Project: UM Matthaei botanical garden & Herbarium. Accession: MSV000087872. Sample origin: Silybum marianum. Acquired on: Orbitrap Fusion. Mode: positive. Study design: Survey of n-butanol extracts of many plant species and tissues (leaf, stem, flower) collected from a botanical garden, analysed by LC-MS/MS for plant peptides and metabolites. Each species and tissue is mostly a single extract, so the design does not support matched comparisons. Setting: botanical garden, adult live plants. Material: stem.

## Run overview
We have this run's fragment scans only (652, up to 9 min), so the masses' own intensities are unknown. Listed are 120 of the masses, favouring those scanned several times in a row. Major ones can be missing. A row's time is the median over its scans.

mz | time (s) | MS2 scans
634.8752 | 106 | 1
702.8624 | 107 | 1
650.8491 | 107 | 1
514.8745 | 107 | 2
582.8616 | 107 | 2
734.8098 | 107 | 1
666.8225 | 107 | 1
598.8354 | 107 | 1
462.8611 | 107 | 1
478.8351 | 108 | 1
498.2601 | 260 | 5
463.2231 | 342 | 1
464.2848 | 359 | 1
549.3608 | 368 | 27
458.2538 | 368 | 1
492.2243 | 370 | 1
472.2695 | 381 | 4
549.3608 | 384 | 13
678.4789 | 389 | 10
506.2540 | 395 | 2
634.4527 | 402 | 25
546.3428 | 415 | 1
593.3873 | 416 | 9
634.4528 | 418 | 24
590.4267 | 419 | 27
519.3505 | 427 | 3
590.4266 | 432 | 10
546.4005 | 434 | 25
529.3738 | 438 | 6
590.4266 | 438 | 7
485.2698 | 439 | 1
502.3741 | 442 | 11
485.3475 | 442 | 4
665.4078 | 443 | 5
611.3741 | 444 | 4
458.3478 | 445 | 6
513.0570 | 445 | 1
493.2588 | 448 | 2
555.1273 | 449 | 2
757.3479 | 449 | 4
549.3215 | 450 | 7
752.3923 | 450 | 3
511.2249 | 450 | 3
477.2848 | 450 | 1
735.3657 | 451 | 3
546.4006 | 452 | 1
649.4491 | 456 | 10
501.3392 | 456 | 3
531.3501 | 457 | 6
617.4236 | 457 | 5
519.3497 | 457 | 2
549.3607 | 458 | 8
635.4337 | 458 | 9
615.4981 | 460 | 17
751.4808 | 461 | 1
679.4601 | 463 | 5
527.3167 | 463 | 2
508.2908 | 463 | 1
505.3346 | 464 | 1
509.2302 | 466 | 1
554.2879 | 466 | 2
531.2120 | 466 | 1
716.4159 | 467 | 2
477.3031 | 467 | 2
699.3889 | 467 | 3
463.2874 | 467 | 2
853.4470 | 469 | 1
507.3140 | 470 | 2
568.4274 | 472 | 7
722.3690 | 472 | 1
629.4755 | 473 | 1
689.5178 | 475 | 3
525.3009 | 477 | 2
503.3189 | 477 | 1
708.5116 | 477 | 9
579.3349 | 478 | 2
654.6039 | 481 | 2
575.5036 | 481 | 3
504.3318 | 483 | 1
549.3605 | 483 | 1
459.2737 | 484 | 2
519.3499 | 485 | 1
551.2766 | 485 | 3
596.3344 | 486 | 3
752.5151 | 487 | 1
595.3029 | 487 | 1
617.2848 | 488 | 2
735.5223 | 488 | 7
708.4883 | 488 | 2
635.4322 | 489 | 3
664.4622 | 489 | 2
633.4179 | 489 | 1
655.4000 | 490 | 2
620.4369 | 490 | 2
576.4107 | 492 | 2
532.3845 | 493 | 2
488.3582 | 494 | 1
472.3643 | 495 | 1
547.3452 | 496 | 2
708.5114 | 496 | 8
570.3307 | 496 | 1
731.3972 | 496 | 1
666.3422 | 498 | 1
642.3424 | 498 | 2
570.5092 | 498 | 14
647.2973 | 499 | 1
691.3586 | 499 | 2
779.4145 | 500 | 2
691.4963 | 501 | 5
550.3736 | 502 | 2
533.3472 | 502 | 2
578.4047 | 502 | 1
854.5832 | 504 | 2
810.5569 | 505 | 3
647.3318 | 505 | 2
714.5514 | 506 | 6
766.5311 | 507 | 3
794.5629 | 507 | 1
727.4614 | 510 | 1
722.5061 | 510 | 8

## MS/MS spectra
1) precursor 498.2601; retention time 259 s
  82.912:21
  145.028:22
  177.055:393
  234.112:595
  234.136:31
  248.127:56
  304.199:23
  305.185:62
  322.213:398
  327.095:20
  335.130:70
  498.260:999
Di-feruloyl-spermidine, C27H35N3O6, [M+H]+, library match (level 2). SMILES C(=CC(=O)NCCCCNCCCNC(=O)C=Cc1ccc(O)c(OC)c1)c1ccc(O)c(OC)c1 Stereochemistry is not determined. (Benzenoids / Phenols).
Assigned peaks: 498.260 = C27H36N3O6+ precursor; 322.213 = C17H28N3O3+; 305.185 = C17H25N2O3+; 234.112 = C13H16NO3+ (piece *CCCNC(=O)C=Cc1ccc(O)c(OC)c1); 177.055 = C10H9O3+ feruloyl acylium; 145.028 = C9H5O2+

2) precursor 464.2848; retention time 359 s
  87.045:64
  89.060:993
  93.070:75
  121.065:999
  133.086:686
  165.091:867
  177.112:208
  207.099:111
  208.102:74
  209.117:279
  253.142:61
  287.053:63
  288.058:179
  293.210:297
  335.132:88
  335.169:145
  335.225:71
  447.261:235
Tentatively OCCOCCOCCOCCOCCOCCOCCOCCOc1ccccc1 (C22H38O9, [M+NH4]+). Confidence 0.65. Class: Phenol ethers.
Ranked candidates for C22H38O9 [M+NH4]+: OCCOCCOCCOCCOCCOCCOCCOCCOc1ccccc1 (65%); other (35%)
Assigned peaks: 447.261 = C22H39O9+; 335.169 = C15H27O8+; 335.132 = C14H23O9+; 209.117 = C12H17O3+; 177.112 = C8H17O4+; 165.091 = C10H13O2+; 133.086 = C6H13O3+; 121.065 = C8H9O+; 93.070 = C7H9+; 89.060 = C4H9O2+; 87.045 = C4H7O2+

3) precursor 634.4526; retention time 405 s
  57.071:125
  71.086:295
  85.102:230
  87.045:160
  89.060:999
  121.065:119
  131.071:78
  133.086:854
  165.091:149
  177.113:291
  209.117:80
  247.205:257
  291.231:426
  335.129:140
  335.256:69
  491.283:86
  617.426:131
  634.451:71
C33H60O10, seen as [M+NH4]+. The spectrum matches Nonoxynol-9, C(CCCCCCCC)c1ccc(OCCOCCOCCOCCOCCOCCOCCOCCOCCO)cc1 (MSI level 2). Class: Phenol ethers.
Assigned peaks: 634.451 = C33H64NO10+ precursor; 617.426 = C33H61O10+; 491.283 = C24H43O10+ (piece *c1ccc(OCCOCCOCCOCCOCCOCCOCCOCCOCCO)cc1); 291.231 = C19H31O2+ (piece *CCOCCOc1ccc(CCCCCCCCC)cc1); 247.205 = C17H27O+ (piece *CCOc1ccc(CCCCCCCCC)cc1); 209.117 = C12H17O3+; 177.113 = C8H17O4+ (piece *CCOCCOCCOCCO); 165.091 = C10H13O2+; 133.086 = C6H13O3+ (piece *CCOCCOCCO); 131.071 = C6H11O3+; 121.065 = C8H9O+; 89.060 = C4H9O2+ (piece *CCOCCO); 87.045 = C4H7O2+; 85.102 = C6H13+ (piece *CCCCCC); 71.086 = C5H11+ (piece *CCCCC); 57.071 = C4H9+ (piece *CCCC)

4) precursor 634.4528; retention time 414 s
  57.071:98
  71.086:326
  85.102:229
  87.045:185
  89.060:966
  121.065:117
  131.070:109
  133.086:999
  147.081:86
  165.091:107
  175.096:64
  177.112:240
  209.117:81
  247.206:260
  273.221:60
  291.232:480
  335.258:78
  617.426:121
C33H60O10, seen as [M+NH4]+. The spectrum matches Nonoxynol-9, CCCCCCCCCc1ccc(OCCOCCOCCOCCOCCOCCOCCOCCOCCO)cc1 (MSI level 2). No standard was run, so an isomer is possible. Compound class: Benzenoids > Phenol ethers.
Assigned peaks: 617.426 = C33H61O10+; 335.258 = C21H35O3+ (piece *CCOCCOCCOc1ccc(CCCCCCCCC)cc1); 291.232 = C19H31O2+ (piece *CCOCCOc1ccc(CCCCCCCCC)cc1); 273.221 = C19H29O+; 247.206 = C17H27O+ (piece *CCOc1ccc(CCCCCCCCC)cc1); 209.117 = C12H17O3+; 177.112 = C8H17O4+ (piece *CCOCCOCCOCCO); 175.096 = C8H15O4+; 165.091 = C10H13O2+; 147.081 = C10H11O+; 133.086 = C6H13O3+ (piece *CCOCCOCCO); 131.070 = C6H11O3+; 121.065 = C8H9O+; 89.060 = C4H9O2+ (piece *CCOCCO); 87.045 = C4H7O2+; 85.102 = C6H13+ (piece *CCCCCC); 71.086 = C5H11+ (piece *CCCCC); 57.071 = C4H9+ (piece *CCCC)

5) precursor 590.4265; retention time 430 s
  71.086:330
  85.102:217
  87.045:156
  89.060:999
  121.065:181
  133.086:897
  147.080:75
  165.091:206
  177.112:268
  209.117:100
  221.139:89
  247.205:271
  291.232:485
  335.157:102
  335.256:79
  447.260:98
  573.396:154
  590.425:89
Tentatively CCCCCCCCCc1ccc(OCCOCCOCCOCCOCCOCCOCCOCCO)cc1 or a related isomer (C31H56O9, [M+NH4]+). Confidence 0.52. Class: Phenol ethers.
Ranked candidates for C31H56O9 [M+NH4]+: CCCCCCCCCc1ccc(OCCOCCOCCOCCOCCOCCOCCOCCO)cc1 (30%); CCCCCCC(C)(C)c1ccc(OCCOCCOCCOCCOCCOCCOCCOCCO)cc1 (20%); other (50%)
Assigned peaks: 590.425 = C31H60NO9+ precursor; 447.260 = C22H39O9+; 291.232 = C19H31O2+; 247.205 = C17H27O+; 209.117 = C12H17O3+; 165.091 = C10H13O2+; 147.080 = C10H11O+; 121.065 = C8H9O+; 87.045 = C4H7O2+; 85.102 = C6H13+; 71.086 = C5H11+

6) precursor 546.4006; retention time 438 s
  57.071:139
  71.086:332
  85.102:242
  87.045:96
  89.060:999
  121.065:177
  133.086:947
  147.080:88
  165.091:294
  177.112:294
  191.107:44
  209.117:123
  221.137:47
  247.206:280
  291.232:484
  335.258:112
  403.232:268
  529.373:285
Tentatively CCCCCCCCCc1ccc(OCCOCCOCCOCCOCCOCCOCCO)cc1 or a related isomer (C29H52O8, [M+NH4]+). Confidence 0.52. Class: Benzene and substituted derivatives.
Ranked candidates for C29H52O8 [M+NH4]+: CCCCCCCCCc1ccc(OCCOCCOCCOCCOCCOCCOCCO)cc1 (22%); CCCCCCC(C)(C)c1ccc(OCCOCCOCCOCCOCCOCCOCCO)cc1 (18%); other (60%)
Assigned peaks: 529.373 = C29H53O8+; 403.232 = C20H35O8+; 291.232 = C19H31O2+; 247.206 = C17H27O+; 209.117 = C12H17O3+; 191.107 = C12H15O2+; 165.091 = C10H13O2+; 147.080 = C10H11O+; 121.065 = C8H9O+; 87.045 = C4H7O2+; 85.102 = C6H13+; 71.086 = C5H11+; 57.071 = C4H9+

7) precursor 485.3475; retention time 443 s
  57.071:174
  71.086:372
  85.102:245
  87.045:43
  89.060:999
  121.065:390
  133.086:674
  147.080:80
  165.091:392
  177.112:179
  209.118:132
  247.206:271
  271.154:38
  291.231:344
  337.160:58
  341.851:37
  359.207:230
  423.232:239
Tentatively CCCCCCCCCc1ccc(OCCOCCOCCOCCOCCOCCO)cc1 or a related isomer (C27H48O7, [M+H]+). Confidence 0.53. Class: Phenol ethers.
Ranked candidates for C27H48O7 [M+H]+: CCCCCCCCCc1ccc(OCCOCCOCCOCCOCCOCCO)cc1 (32%); CCCCCCC(C)(C)c1ccc(OCCOCCOCCOCCOCCOCCO)cc1 (12%); CCC(C)CCC(CC)c1ccc(OCCOCCOCCOCCOCCOCCO)cc1 (4%); other (52%)
Assigned peaks: 359.207 = C18H31O7+; 291.231 = C19H31O2+; 247.206 = C17H27O+; 209.118 = C12H17O3+; 165.091 = C10H13O2+; 147.080 = C10H11O+; 121.065 = C8H9O+; 87.045 = C4H7O2+; 85.102 = C6H13+; 71.086 = C5H11+; 57.071 = C4H9+

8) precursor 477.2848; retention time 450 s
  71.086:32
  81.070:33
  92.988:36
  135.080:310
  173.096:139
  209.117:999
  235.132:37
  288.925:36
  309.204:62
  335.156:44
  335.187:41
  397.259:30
Likely CCCCOCCOCC(O)COc1ccc(C(C)(C)c2ccc(OCC(O)CO)cc2)cc1 (C27H40O7, [M+H]+). Confidence 0.71. Class: Benzene and substituted derivatives.
Ranked candidates for C27H40O7 [M+H]+: CCCCOCCOCC(O)COc1ccc(C(C)(C)c2ccc(OCC(O)CO)cc2)cc1 (71%); other (29%)
Assigned peaks: 335.187 = C19H27O5+; 209.117 = C12H17O3+ (piece *C(C)(C)c1ccc(OCC(O)CO)cc1); 173.096 = C12H13O+; 135.080 = C9H11O+

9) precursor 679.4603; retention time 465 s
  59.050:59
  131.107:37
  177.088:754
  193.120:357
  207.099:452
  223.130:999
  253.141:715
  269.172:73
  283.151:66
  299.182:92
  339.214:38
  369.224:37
Likely PPG (11), CC(O)COC(C)COC(C)COC(C)COC(C)COC(C)COC(C)COC(C)COC(C)COC(C)COC(C)CO (C33H68O12, [M+Na]+). Confidence 0.85. Class: Organooxygen compounds. This ion alone may not settle the call.
Assigned peaks: 299.182 = C14H28NaO5+; 269.172 = C13H26NaO4+; 59.050 = C3H7O+

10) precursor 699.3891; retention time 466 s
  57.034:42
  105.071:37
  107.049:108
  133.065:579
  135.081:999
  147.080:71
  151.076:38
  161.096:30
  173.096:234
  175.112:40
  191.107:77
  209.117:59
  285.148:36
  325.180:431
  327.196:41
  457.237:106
Tentatively CCCCOCC(O)COc1ccc(C(C)(C)c2ccc(OCC(O)COc3ccc(C(C)(C)c4ccc(OCC5CO5)cc4)cc3)cc2)cc1 or a related isomer (C43H54O8, [M+H]+). Confidence 0.52. Class: Benzene and substituted derivatives.
Ranked candidates for C43H54O8 [M+H]+: CCCCOCC(O)COc1ccc(C(C)(C)c2ccc(OCC(O)COc3ccc(C(C)(C)c4ccc(OCC5CO5)cc4)cc3)cc2)cc1 (40%); CC(C)COCC(O)COc1ccc(C(C)(C)c2ccc(OCC(O)COc3ccc(C(C)(C)c4ccc(OCC5CO5)cc4)cc3)cc2)cc1 (12%); other (48%)
Assigned peaks: 457.237 = C30H33O4+; 327.196 = C21H27O3+; 325.180 = C21H25O3+; 209.117 = C12H17O3+; 191.107 = C12H15O2+; 173.096 = C12H13O+; 147.080 = C10H11O+; 135.081 = C9H11O+; 133.065 = C9H9O+; 107.049 = C7H7O+; 57.034 = C3H5O+

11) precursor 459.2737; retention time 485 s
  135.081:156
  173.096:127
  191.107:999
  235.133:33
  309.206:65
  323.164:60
Likely CCCCOCCOCC(O)COc1ccc(C(C)(C)c2ccc(OCC3CO3)cc2)cc1 (C27H38O6, [M+H]+). Confidence 0.71. Class: Benzene and substituted derivatives.
Ranked candidates for C27H38O6 [M+H]+: CCCCOCCOCC(O)COc1ccc(C(C)(C)c2ccc(OCC3CO3)cc2)cc1 (71%); other (29%)
Assigned peaks: 309.206 = C18H29O4+ (piece *C(C)(C)c1ccc(OCC(O)COCCOCCCC)cc1); 191.107 = C12H15O2+ (piece *C(C)(C)c1ccc(OCC2CO2)cc1); 173.096 = C12H13O+; 135.081 = C9H11O+

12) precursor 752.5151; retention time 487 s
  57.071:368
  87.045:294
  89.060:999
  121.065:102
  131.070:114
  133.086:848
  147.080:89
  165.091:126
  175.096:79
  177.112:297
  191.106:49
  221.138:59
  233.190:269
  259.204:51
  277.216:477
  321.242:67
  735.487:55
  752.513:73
Likely CC(C)(C)CC(C)(C)c1ccc(OCCOCCOCCOCCOCCOCCOCCOCCOCCOCCOCCOCCO)cc1 (C38H70O13, [M+NH4]+). Confidence 0.74. Class: Benzene and substituted derivatives.
Ranked candidates for C38H70O13 [M+NH4]+: CC(C)(C)CC(C)(C)c1ccc(OCCOCCOCCOCCOCCOCCOCCOCCOCCOCCOCCOCCO)cc1 (74%); CCCCCCCCc1ccc(OCCOCCOCCOCCOCCOCCOCCOCCOCCOCCOCCOCCO)cc1 (4%); other (22%)
Assigned peaks: 752.513 = C38H74NO13+ precursor; 735.487 = C38H71O13+; 321.242 = C20H33O3+ (piece *CCOCCOCCOc1ccc(C(C)(C)CC(C)(C)C)cc1); 277.216 = C18H29O2+ (piece *CCOCCOc1ccc(C(C)(C)CC(C)(C)C)cc1); 233.190 = C16H25O+ (piece *CCOc1ccc(C(C)(C)CC(C)(C)C)cc1); 221.138 = C10H21O5+ (piece *CCOCCOCCOCCOCCO); 191.106 = C12H15O2+; 177.112 = C8H17O4+ (piece *CCOCCOCCOCCO); 175.096 = C8H15O4+; 165.091 = C10H13O2+; 147.080 = C10H11O+; 133.086 = C6H13O3+ (piece *CCOCCOCCO); 131.070 = C6H11O3+; 121.065 = C8H9O+; 89.060 = C4H9O2+ (piece *CCOCCO); 87.045 = C4H7O2+; 57.071 = C4H9+ (piece *C(C)(C)C)

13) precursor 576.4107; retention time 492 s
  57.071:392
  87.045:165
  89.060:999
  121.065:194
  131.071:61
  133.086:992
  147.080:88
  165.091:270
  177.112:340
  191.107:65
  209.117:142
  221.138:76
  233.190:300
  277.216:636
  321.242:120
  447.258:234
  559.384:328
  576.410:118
Tentatively Anapoe-X-114, CC(C)(C)CC(C)(C)c1ccc(OCCOCCOCCOCCOCCOCCOCCOCCO)cc1 (C30H54O9, [M+NH4]+). Confidence 0.54.
Ranked candidates for C30H54O9 [M+NH4]+: Anapoe-X-114, CC(C)(C)CC(C)(C)c1ccc(OCCOCCOCCOCCOCCOCCOCCOCCO)cc1 (54%); CCCCCCCCc1ccc(OCCOCCOCCOCCOCCOCCOCCOCCO)cc1 (11%); other (35%)
Assigned peaks: 576.410 = C30H58NO9+ precursor; 559.384 = C30H55O9+; 447.258 = C22H39O9+; 277.216 = C18H29O2+; 233.190 = C16H25O+; 221.138 = C10H21O5+; 209.117 = C12H17O3+; 191.107 = C12H15O2+; 177.112 = C8H17O4+; 165.091 = C10H13O2+; 147.080 = C10H11O+; 133.086 = C6H13O3+; 131.071 = C6H11O3+; 121.065 = C8H9O+; 89.060 = C4H9O2+; 87.045 = C4H7O2+; 57.071 = C4H9+

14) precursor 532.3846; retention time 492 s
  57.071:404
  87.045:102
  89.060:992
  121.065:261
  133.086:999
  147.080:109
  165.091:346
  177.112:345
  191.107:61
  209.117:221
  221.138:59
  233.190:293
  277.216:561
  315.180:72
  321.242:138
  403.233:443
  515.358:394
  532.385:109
Likely CC(C)(C)CC(C)(C)c1ccc(OCCOCCOCCOCCOCCOCCOCCO)cc1 (C28H50O8, [M+NH4]+). Confidence 0.79. Class: Benzene and substituted derivatives.
Ranked candidates for C28H50O8 [M+NH4]+: CC(C)(C)CC(C)(C)c1ccc(OCCOCCOCCOCCOCCOCCOCCO)cc1 (79%); other (21%)
Assigned peaks: 532.385 = C28H54NO8+ precursor; 515.358 = C28H51O8+; 403.233 = C20H35O8+ (piece *c1ccc(OCCOCCOCCOCCOCCOCCOCCO)cc1); 315.180 = C16H27O6+; 277.216 = C18H29O2+ (piece *CCOCCOc1ccc(C(C)(C)CC(C)(C)C)cc1); 233.190 = C16H25O+ (piece *CCOc1ccc(C(C)(C)CC(C)(C)C)cc1); 209.117 = C12H17O3+; 191.107 = C12H15O2+; 165.091 = C10H13O2+; 147.080 = C10H11O+; 121.065 = C8H9O+; 87.045 = C4H7O2+; 57.071 = C4H9+ (piece *C(C)(C)C)

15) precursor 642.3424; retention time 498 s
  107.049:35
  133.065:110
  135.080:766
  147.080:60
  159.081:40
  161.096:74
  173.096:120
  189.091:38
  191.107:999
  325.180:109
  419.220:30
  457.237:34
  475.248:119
Likely CC(C)(c1ccc(OCC(O)COc2ccc(C(C)(C)c3ccc(OCC4CO4)cc3)cc2)cc1)c1ccc(OCC2CO2)cc1 (C39H44O7, [M+NH4]+). Confidence 0.70. Class: Benzene and substituted derivatives.
Ranked candidates for C39H44O7 [M+NH4]+: CC(C)(c1ccc(OCC(O)COc2ccc(C(C)(C)c3ccc(OCC4CO4)cc3)cc2)cc1)c1ccc(OCC2CO2)cc1 (70%); other (30%)
Assigned peaks: 475.248 = C30H35O5+; 325.180 = C21H25O3+; 191.107 = C12H15O2+ (piece *C(C)(C)c1ccc(OCC2CO2)cc1); 173.096 = C12H13O+; 161.096 = C11H13O+; 147.080 = C10H11O+; 135.080 = C9H11O+; 133.065 = C9H9O+

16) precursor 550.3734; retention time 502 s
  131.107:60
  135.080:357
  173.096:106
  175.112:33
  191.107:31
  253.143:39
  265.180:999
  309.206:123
Tentatively CCCCOCCOCC(O)COc1ccc(C(C)(C)c2ccc(OCC(O)COCCCC)cc2)cc1 (C31H48O7, [M+NH4]+). Confidence 0.65. Class: Benzene and substituted derivatives.
Ranked candidates for C31H48O7 [M+NH4]+: CCCCOCCOCC(O)COc1ccc(C(C)(C)c2ccc(OCC(O)COCCCC)cc2)cc1 (65%); CC(C)COCCOCC(O)COc1ccc(C(C)(C)c2ccc(OCC(O)COCC(C)C)cc2)cc1 (in silico) (3%); other (32%)
Assigned peaks: 309.206 = C18H29O4+; 265.180 = C16H25O3+; 173.096 = C12H13O+; 135.080 = C9H11O+; 131.107 = C7H15O2+

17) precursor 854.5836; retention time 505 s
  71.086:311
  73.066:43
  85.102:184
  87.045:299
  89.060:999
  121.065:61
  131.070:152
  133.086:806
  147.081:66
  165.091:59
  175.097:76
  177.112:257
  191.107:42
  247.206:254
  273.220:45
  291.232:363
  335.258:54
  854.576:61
Tentatively CCCCCCCCCc1ccc(OCCOCCOCCOCCOCCOCCOCCOCCOCCOCCOCCOCCOCCOCCO)cc1 or a related isomer (C43H80O15, [M+NH4]+). Confidence 0.52. Class: Phenol ethers.
Ranked candidates for C43H80O15 [M+NH4]+: CCCCCCCCCc1ccc(OCCOCCOCCOCCOCCOCCOCCOCCOCCOCCOCCOCCOCCOCCO)cc1 (33%); CCC(C)CCC(CC)c1ccc(OCCOCCOCCOCCOCCOCCOCCOCCOCCOCCOCCOCCOCCOCCO)cc1 (6%); CCCCCCC(C)(C)c1ccc(OCCOCCOCCOCCOCCOCCOCCOCCOCCOCCOCCOCCOCCOCCO)cc1 (4%); other (57%)
Assigned peaks: 854.576 = C43H84NO15+ precursor; 335.258 = C21H35O3+; 291.232 = C19H31O2+; 247.206 = C17H27O+; 191.107 = C12H15O2+; 177.112 = C8H17O4+; 175.097 = C8H15O4+; 165.091 = C10H13O2+; 147.081 = C10H11O+; 133.086 = C6H13O3+; 131.070 = C6H11O3+; 121.065 = C8H9O+; 89.060 = C4H9O2+; 87.045 = C4H7O2+; 85.102 = C6H13+; 73.066 = C4H9O+; 71.086 = C5H11+

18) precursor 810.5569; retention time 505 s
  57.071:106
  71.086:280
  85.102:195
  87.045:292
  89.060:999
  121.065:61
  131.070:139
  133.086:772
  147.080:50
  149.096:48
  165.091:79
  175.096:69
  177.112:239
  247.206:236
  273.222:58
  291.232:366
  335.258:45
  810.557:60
Tentatively CCCCCCCCCc1ccc(OCCOCCOCCOCCOCCOCCOCCOCCOCCOCCOCCOCCOCCO)cc1 or a related isomer (C41H76O14, [M+NH4]+). Confidence 0.52.
Ranked candidates for C41H76O14 [M+NH4]+: CCCCCCCCCc1ccc(OCCOCCOCCOCCOCCOCCOCCOCCOCCOCCOCCOCCOCCO)cc1 (23%); CCCCCCC(C)(C)c1ccc(OCCOCCOCCOCCOCCOCCOCCOCCOCCOCCOCCOCCOCCO)cc1 (5%); CCC(C)CCC(CC)c1ccc(OCCOCCOCCOCCOCCOCCOCCOCCOCCOCCOCCOCCOCCO)cc1 (5%); CCCCCC(C)(CC)c1ccc(OCCOCCOCCOCCOCCOCCOCCOCCOCCOCCOCCOCCOCCO)cc1 (3%); other (64%)
Assigned peaks: 810.557 = C41H80NO14+ precursor; 335.258 = C21H35O3+; 291.232 = C19H31O2+; 273.222 = C19H29O+; 247.206 = C17H27O+; 177.112 = C8H17O4+; 175.096 = C8H15O4+; 165.091 = C10H13O2+; 149.096 = C10H13O+; 147.080 = C10H11O+; 133.086 = C6H13O3+; 131.070 = C6H11O3+; 121.065 = C8H9O+; 89.060 = C4H9O2+; 87.045 = C4H7O2+; 85.102 = C6H13+; 71.086 = C5H11+; 57.071 = C4H9+

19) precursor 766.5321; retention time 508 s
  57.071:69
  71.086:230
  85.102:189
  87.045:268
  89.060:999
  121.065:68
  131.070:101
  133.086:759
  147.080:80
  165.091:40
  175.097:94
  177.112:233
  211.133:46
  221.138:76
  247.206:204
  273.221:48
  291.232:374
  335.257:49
Tentatively CCCCCCCCCc1ccc(OCCOCCOCCOCCOCCOCCOCCOCCOCCOCCOCCOCCO)cc1 or a related isomer (C39H72O13, [M+NH4]+). Confidence 0.53. Class: Phenol ethers.
Ranked candidates for C39H72O13 [M+NH4]+: CCCCCCCCCc1ccc(OCCOCCOCCOCCOCCOCCOCCOCCOCCOCCOCCOCCO)cc1 (34%); CCCCCCC(C)(C)c1ccc(OCCOCCOCCOCCOCCOCCOCCOCCOCCOCCOCCOCCO)cc1 (10%); CCC(C)CCC(CC)c1ccc(OCCOCCOCCOCCOCCOCCOCCOCCOCCOCCOCCOCCO)cc1 (6%); CCCCC(CCCC)c1ccc(OCCOCCOCCOCCOCCOCCOCCOCCOCCOCCOCCOCCO)cc1 (3%); other (47%)
Assigned peaks: 335.257 = C21H35O3+; 291.232 = C19H31O2+; 273.221 = C19H29O+; 247.206 = C17H27O+; 221.138 = C10H21O5+; 211.133 = C12H19O3+; 177.112 = C8H17O4+; 175.097 = C8H15O4+; 165.091 = C10H13O2+; 147.080 = C10H11O+; 133.086 = C6H13O3+; 131.070 = C6H11O3+; 121.065 = C8H9O+; 89.060 = C4H9O2+; 87.045 = C4H7O2+; 85.102 = C6H13+; 71.086 = C5H11+; 57.071 = C4H9+

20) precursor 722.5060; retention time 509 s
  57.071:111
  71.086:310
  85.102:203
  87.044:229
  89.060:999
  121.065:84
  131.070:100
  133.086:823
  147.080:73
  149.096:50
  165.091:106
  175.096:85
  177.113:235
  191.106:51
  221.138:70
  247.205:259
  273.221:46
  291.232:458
Tentatively CCCCCCCCCc1ccc(OCCOCCOCCOCCOCCOCCOCCOCCOCCOCCOCCO)cc1 or a related isomer (C37H68O12, [M+NH4]+). Confidence 0.53. Class: Phenol ethers.
Ranked candidates for C37H68O12 [M+NH4]+: CCCCCCCCCc1ccc(OCCOCCOCCOCCOCCOCCOCCOCCOCCOCCOCCO)cc1 (37%); CCCCCCC(C)(C)c1ccc(OCCOCCOCCOCCOCCOCCOCCOCCOCCOCCOCCO)cc1 (11%); CCC(C)CCC(CC)c1ccc(OCCOCCOCCOCCOCCOCCOCCOCCOCCOCCOCCO)cc1 (6%); other (46%)
Assigned peaks: 291.232 = C19H31O2+; 273.221 = C19H29O+; 247.205 = C17H27O+; 221.138 = C10H21O5+; 191.106 = C12H15O2+; 177.113 = C8H17O4+; 175.096 = C8H15O4+; 165.091 = C10H13O2+; 149.096 = C10H13O+; 147.080 = C10H11O+; 133.086 = C6H13O3+; 131.070 = C6H11O3+; 121.065 = C8H9O+; 89.060 = C4H9O2+; 87.044 = C4H7O2+; 85.102 = C6H13+; 71.086 = C5H11+; 57.071 = C4H9+

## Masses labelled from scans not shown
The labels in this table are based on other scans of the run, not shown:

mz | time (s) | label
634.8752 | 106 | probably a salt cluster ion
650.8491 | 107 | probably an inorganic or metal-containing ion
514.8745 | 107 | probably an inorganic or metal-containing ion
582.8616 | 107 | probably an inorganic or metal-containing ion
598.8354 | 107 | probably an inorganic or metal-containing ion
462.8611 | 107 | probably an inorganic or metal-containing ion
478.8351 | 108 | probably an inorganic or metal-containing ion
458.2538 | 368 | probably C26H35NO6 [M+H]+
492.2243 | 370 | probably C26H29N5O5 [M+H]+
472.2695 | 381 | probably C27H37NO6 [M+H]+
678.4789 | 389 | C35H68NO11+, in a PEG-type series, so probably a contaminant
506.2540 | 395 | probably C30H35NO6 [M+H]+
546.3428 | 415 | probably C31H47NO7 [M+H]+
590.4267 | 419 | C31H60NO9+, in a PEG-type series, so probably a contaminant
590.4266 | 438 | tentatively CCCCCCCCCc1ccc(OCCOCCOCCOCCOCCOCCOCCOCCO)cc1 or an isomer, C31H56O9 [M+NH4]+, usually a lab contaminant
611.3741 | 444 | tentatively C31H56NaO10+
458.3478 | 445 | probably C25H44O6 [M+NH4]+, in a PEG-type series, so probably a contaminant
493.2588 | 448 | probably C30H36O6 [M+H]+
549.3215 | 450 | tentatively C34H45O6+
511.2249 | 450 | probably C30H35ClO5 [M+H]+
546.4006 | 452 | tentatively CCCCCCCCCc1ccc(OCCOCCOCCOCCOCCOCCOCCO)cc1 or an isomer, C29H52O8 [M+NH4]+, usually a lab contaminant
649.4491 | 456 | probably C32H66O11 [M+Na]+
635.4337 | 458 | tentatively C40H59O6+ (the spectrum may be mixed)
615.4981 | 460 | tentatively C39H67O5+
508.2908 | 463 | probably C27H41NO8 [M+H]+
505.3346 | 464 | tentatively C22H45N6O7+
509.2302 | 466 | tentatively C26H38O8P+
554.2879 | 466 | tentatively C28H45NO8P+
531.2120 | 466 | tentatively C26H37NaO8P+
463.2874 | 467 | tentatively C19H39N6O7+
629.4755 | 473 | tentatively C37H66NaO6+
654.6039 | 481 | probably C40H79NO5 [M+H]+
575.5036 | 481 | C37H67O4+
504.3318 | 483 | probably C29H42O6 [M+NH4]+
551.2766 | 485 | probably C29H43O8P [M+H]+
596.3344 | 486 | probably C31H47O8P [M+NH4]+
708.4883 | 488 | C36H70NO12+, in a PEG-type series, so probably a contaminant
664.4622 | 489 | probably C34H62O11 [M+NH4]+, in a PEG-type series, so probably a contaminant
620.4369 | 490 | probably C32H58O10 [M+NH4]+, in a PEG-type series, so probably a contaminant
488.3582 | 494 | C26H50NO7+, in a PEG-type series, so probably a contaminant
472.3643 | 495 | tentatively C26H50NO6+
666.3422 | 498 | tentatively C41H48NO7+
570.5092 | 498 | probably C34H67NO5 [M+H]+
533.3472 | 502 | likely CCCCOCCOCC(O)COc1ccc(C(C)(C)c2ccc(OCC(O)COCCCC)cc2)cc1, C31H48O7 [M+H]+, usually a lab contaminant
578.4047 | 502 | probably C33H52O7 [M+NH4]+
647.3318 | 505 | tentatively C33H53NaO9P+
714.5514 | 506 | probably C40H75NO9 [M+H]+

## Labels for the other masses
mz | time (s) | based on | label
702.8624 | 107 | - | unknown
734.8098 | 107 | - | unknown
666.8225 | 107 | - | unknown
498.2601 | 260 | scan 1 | putatively Di-feruloyl-spermidine, C27H35N3O6 [M+H]+
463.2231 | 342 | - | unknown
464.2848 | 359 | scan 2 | tentatively OCCOCCOCCOCCOCCOCCOCCOCCOc1ccccc1, C22H38O9 [M+NH4]+, usually a lab contaminant
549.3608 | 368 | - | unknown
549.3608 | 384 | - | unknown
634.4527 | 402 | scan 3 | putatively Nonoxynol-9, C33H60O10 [M+NH4]+, usually a lab contaminant
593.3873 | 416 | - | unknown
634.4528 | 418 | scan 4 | putatively Nonoxynol-9, C33H60O10 [M+NH4]+, usually a lab contaminant
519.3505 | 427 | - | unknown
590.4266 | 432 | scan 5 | tentatively CCCCCCCCCc1ccc(OCCOCCOCCOCCOCCOCCOCCOCCO)cc1 or an isomer, C31H56O9 [M+NH4]+, usually a lab contaminant
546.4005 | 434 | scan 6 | tentatively CCCCCCCCCc1ccc(OCCOCCOCCOCCOCCOCCOCCO)cc1 or an isomer, C29H52O8 [M+NH4]+, usually a lab contaminant
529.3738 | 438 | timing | probably [M+H]+ of the molecule that gives 546.4005 (tentatively CCCCCCCCCc1ccc(OCCOCCOCCOCCOCCOCCOCCO)cc1 or an isomer), usually a lab contaminant
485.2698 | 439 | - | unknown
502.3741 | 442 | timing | probably [M+NH4]+ of the molecule that gives 485.3475 (tentatively CCCCCCCCCc1ccc(OCCOCCOCCOCCOCCOCCO)cc1 or an isomer), usually a lab contaminant
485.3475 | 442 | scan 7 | tentatively CCCCCCCCCc1ccc(OCCOCCOCCOCCOCCOCCO)cc1 or an isomer, C27H48O7 [M+H]+, usually a lab contaminant
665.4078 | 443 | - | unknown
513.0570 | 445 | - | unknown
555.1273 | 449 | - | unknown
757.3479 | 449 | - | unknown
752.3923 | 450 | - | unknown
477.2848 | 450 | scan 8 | likely CCCCOCCOCC(O)COc1ccc(C(C)(C)c2ccc(OCC(O)CO)cc2)cc1, C27H40O7 [M+H]+, usually a lab contaminant
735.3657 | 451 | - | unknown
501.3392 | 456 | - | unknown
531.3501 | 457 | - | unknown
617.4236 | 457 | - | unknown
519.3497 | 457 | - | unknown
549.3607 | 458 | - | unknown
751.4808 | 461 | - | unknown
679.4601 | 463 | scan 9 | likely PPG (11), C33H68O12 [M+Na]+, usually a lab contaminant
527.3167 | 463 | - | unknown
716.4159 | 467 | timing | probably [M+NH4]+ of the molecule that gives 699.3889 (C43H54O8)
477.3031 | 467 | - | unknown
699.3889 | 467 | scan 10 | tentatively CCCCOCC(O)COc1ccc(C(C)(C)c2ccc(OCC(O)COc3ccc(C(C)(C)c4ccc(OCC5CO5)cc4)cc3)cc2)cc1 or an isomer, C43H54O8 [M+H]+
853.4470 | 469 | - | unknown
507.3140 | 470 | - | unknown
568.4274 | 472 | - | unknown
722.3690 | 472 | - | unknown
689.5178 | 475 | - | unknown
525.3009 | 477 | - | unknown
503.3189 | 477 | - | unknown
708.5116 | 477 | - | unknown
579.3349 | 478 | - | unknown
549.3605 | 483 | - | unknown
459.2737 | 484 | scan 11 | likely CCCCOCCOCC(O)COc1ccc(C(C)(C)c2ccc(OCC3CO3)cc2)cc1, C27H38O6 [M+H]+, usually a lab contaminant
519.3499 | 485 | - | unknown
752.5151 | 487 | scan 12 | likely CC(C)(C)CC(C)(C)c1ccc(OCCOCCOCCOCCOCCOCCOCCOCCOCCOCCOCCOCCO)cc1, C38H70O13 [M+NH4]+, usually a lab contaminant
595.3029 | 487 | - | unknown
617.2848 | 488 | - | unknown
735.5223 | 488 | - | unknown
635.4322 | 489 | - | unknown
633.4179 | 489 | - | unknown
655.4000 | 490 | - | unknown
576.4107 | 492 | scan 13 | tentatively Anapoe-X-114, C30H54O9 [M+NH4]+, usually a lab contaminant
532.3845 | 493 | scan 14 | likely CC(C)(C)CC(C)(C)c1ccc(OCCOCCOCCOCCOCCOCCOCCO)cc1, C28H50O8 [M+NH4]+, usually a lab contaminant
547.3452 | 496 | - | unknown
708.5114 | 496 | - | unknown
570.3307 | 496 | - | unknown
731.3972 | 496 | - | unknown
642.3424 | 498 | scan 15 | likely CC(C)(c1ccc(OCC(O)COc2ccc(C(C)(C)c3ccc(OCC4CO4)cc3)cc2)cc1)c1ccc(OCC2CO2)cc1, C39H44O7 [M+NH4]+, usually a lab contaminant
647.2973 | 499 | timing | probably [M+Na]+ of the molecule that gives 642.3424 (C39H44O7), usually a lab contaminant
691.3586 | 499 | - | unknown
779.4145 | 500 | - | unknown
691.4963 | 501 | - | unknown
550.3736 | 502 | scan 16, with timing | probably [M+NH4]+ of the molecule that gives 533.3472 (C31H48O7), usually a lab contaminant
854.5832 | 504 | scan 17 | tentatively CCCCCCCCCc1ccc(OCCOCCOCCOCCOCCOCCOCCOCCOCCOCCOCCOCCOCCOCCO)cc1 or an isomer, C43H80O15 [M+NH4]+, usually a lab contaminant
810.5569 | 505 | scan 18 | tentatively CCCCCCCCCc1ccc(OCCOCCOCCOCCOCCOCCOCCOCCOCCOCCOCCOCCOCCO)cc1 or an isomer, C41H76O14 [M+NH4]+, usually a lab contaminant
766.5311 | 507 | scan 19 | tentatively CCCCCCCCCc1ccc(OCCOCCOCCOCCOCCOCCOCCOCCOCCOCCOCCOCCO)cc1 or an isomer, C39H72O13 [M+NH4]+, usually a lab contaminant
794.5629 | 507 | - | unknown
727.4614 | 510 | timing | probably [M+Na]+ of the molecule that gives 722.5061 (C37H68O12), usually a lab contaminant
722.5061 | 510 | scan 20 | tentatively CCCCCCCCCc1ccc(OCCOCCOCCOCCOCCOCCOCCOCCOCCOCCOCCO)cc1 or an isomer, C37H68O12 [M+NH4]+, usually a lab contaminant

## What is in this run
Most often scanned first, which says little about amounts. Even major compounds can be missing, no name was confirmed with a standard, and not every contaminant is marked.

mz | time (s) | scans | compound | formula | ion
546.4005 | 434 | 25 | tentatively CCCCCCCCCc1ccc(OCCOCCOCCOCCOCCOCCOCCO)cc1 or an isomer, usually a lab contaminant | C29H52O8 | [M+NH4]+
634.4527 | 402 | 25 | putatively Nonoxynol-9, usually a lab contaminant | C33H60O10 | [M+NH4]+
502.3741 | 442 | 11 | tentatively CCCCCCCCCc1ccc(OCCOCCOCCOCCOCCOCCO)cc1 or an isomer, usually a lab contaminant | C27H48O7 | probably [M+NH4]+
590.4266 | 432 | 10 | tentatively CCCCCCCCCc1ccc(OCCOCCOCCOCCOCCOCCOCCOCCO)cc1 or an isomer, usually a lab contaminant | C31H56O9 | [M+NH4]+
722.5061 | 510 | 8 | tentatively CCCCCCCCCc1ccc(OCCOCCOCCOCCOCCOCCOCCOCCOCCOCCOCCO)cc1 or an isomer, usually a lab contaminant | C37H68O12 | [M+NH4]+
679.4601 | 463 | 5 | likely PPG (11), usually a lab contaminant | C33H68O12 | [M+Na]+
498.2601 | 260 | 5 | putatively Di-feruloyl-spermidine | C27H35N3O6 | [M+H]+
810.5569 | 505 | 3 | tentatively CCCCCCCCCc1ccc(OCCOCCOCCOCCOCCOCCOCCOCCOCCOCCOCCOCCOCCO)cc1 or an isomer, usually a lab contaminant | C41H76O14 | [M+NH4]+
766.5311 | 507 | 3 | tentatively CCCCCCCCCc1ccc(OCCOCCOCCOCCOCCOCCOCCOCCOCCOCCOCCOCCO)cc1 or an isomer, usually a lab contaminant | C39H72O13 | [M+NH4]+
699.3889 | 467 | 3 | tentatively CCCCOCC(O)COc1ccc(C(C)(C)c2ccc(OCC(O)COc3ccc(C(C)(C)c4ccc(OCC5CO5)cc4)cc3)cc2)cc1 or an isomer | C43H54O8 | [M+H]+
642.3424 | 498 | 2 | likely CC(C)(c1ccc(OCC(O)COc2ccc(C(C)(C)c3ccc(OCC4CO4)cc3)cc2)cc1)c1ccc(OCC2CO2)cc1, usually a lab contaminant | C39H44O7 | [M+NH4]+
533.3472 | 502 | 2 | likely CCCCOCCOCC(O)COc1ccc(C(C)(C)c2ccc(OCC(O)COCCCC)cc2)cc1, usually a lab contaminant | C31H48O7 | [M+H]+
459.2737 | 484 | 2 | likely CCCCOCCOCC(O)COc1ccc(C(C)(C)c2ccc(OCC3CO3)cc2)cc1, usually a lab contaminant | C27H38O6 | [M+H]+
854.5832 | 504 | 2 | tentatively CCCCCCCCCc1ccc(OCCOCCOCCOCCOCCOCCOCCOCCOCCOCCOCCOCCOCCOCCO)cc1 or an isomer, usually a lab contaminant | C43H80O15 | [M+NH4]+
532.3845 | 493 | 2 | likely CC(C)(C)CC(C)(C)c1ccc(OCCOCCOCCOCCOCCOCCOCCO)cc1, usually a lab contaminant | C28H50O8 | [M+NH4]+
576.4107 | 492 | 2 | tentatively Anapoe-X-114, usually a lab contaminant | C30H54O9 | [M+NH4]+
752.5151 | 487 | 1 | likely CC(C)(C)CC(C)(C)c1ccc(OCCOCCOCCOCCOCCOCCOCCOCCOCCOCCOCCOCCO)cc1, usually a lab contaminant | C38H70O13 | [M+NH4]+
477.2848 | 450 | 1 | likely CCCCOCCOCC(O)COc1ccc(C(C)(C)c2ccc(OCC(O)CO)cc2)cc1, usually a lab contaminant | C27H40O7 | [M+H]+
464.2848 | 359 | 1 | tentatively OCCOCCOCCOCCOCCOCCOCCOCCOc1ccccc1, usually a lab contaminant | C22H38O9 | [M+NH4]+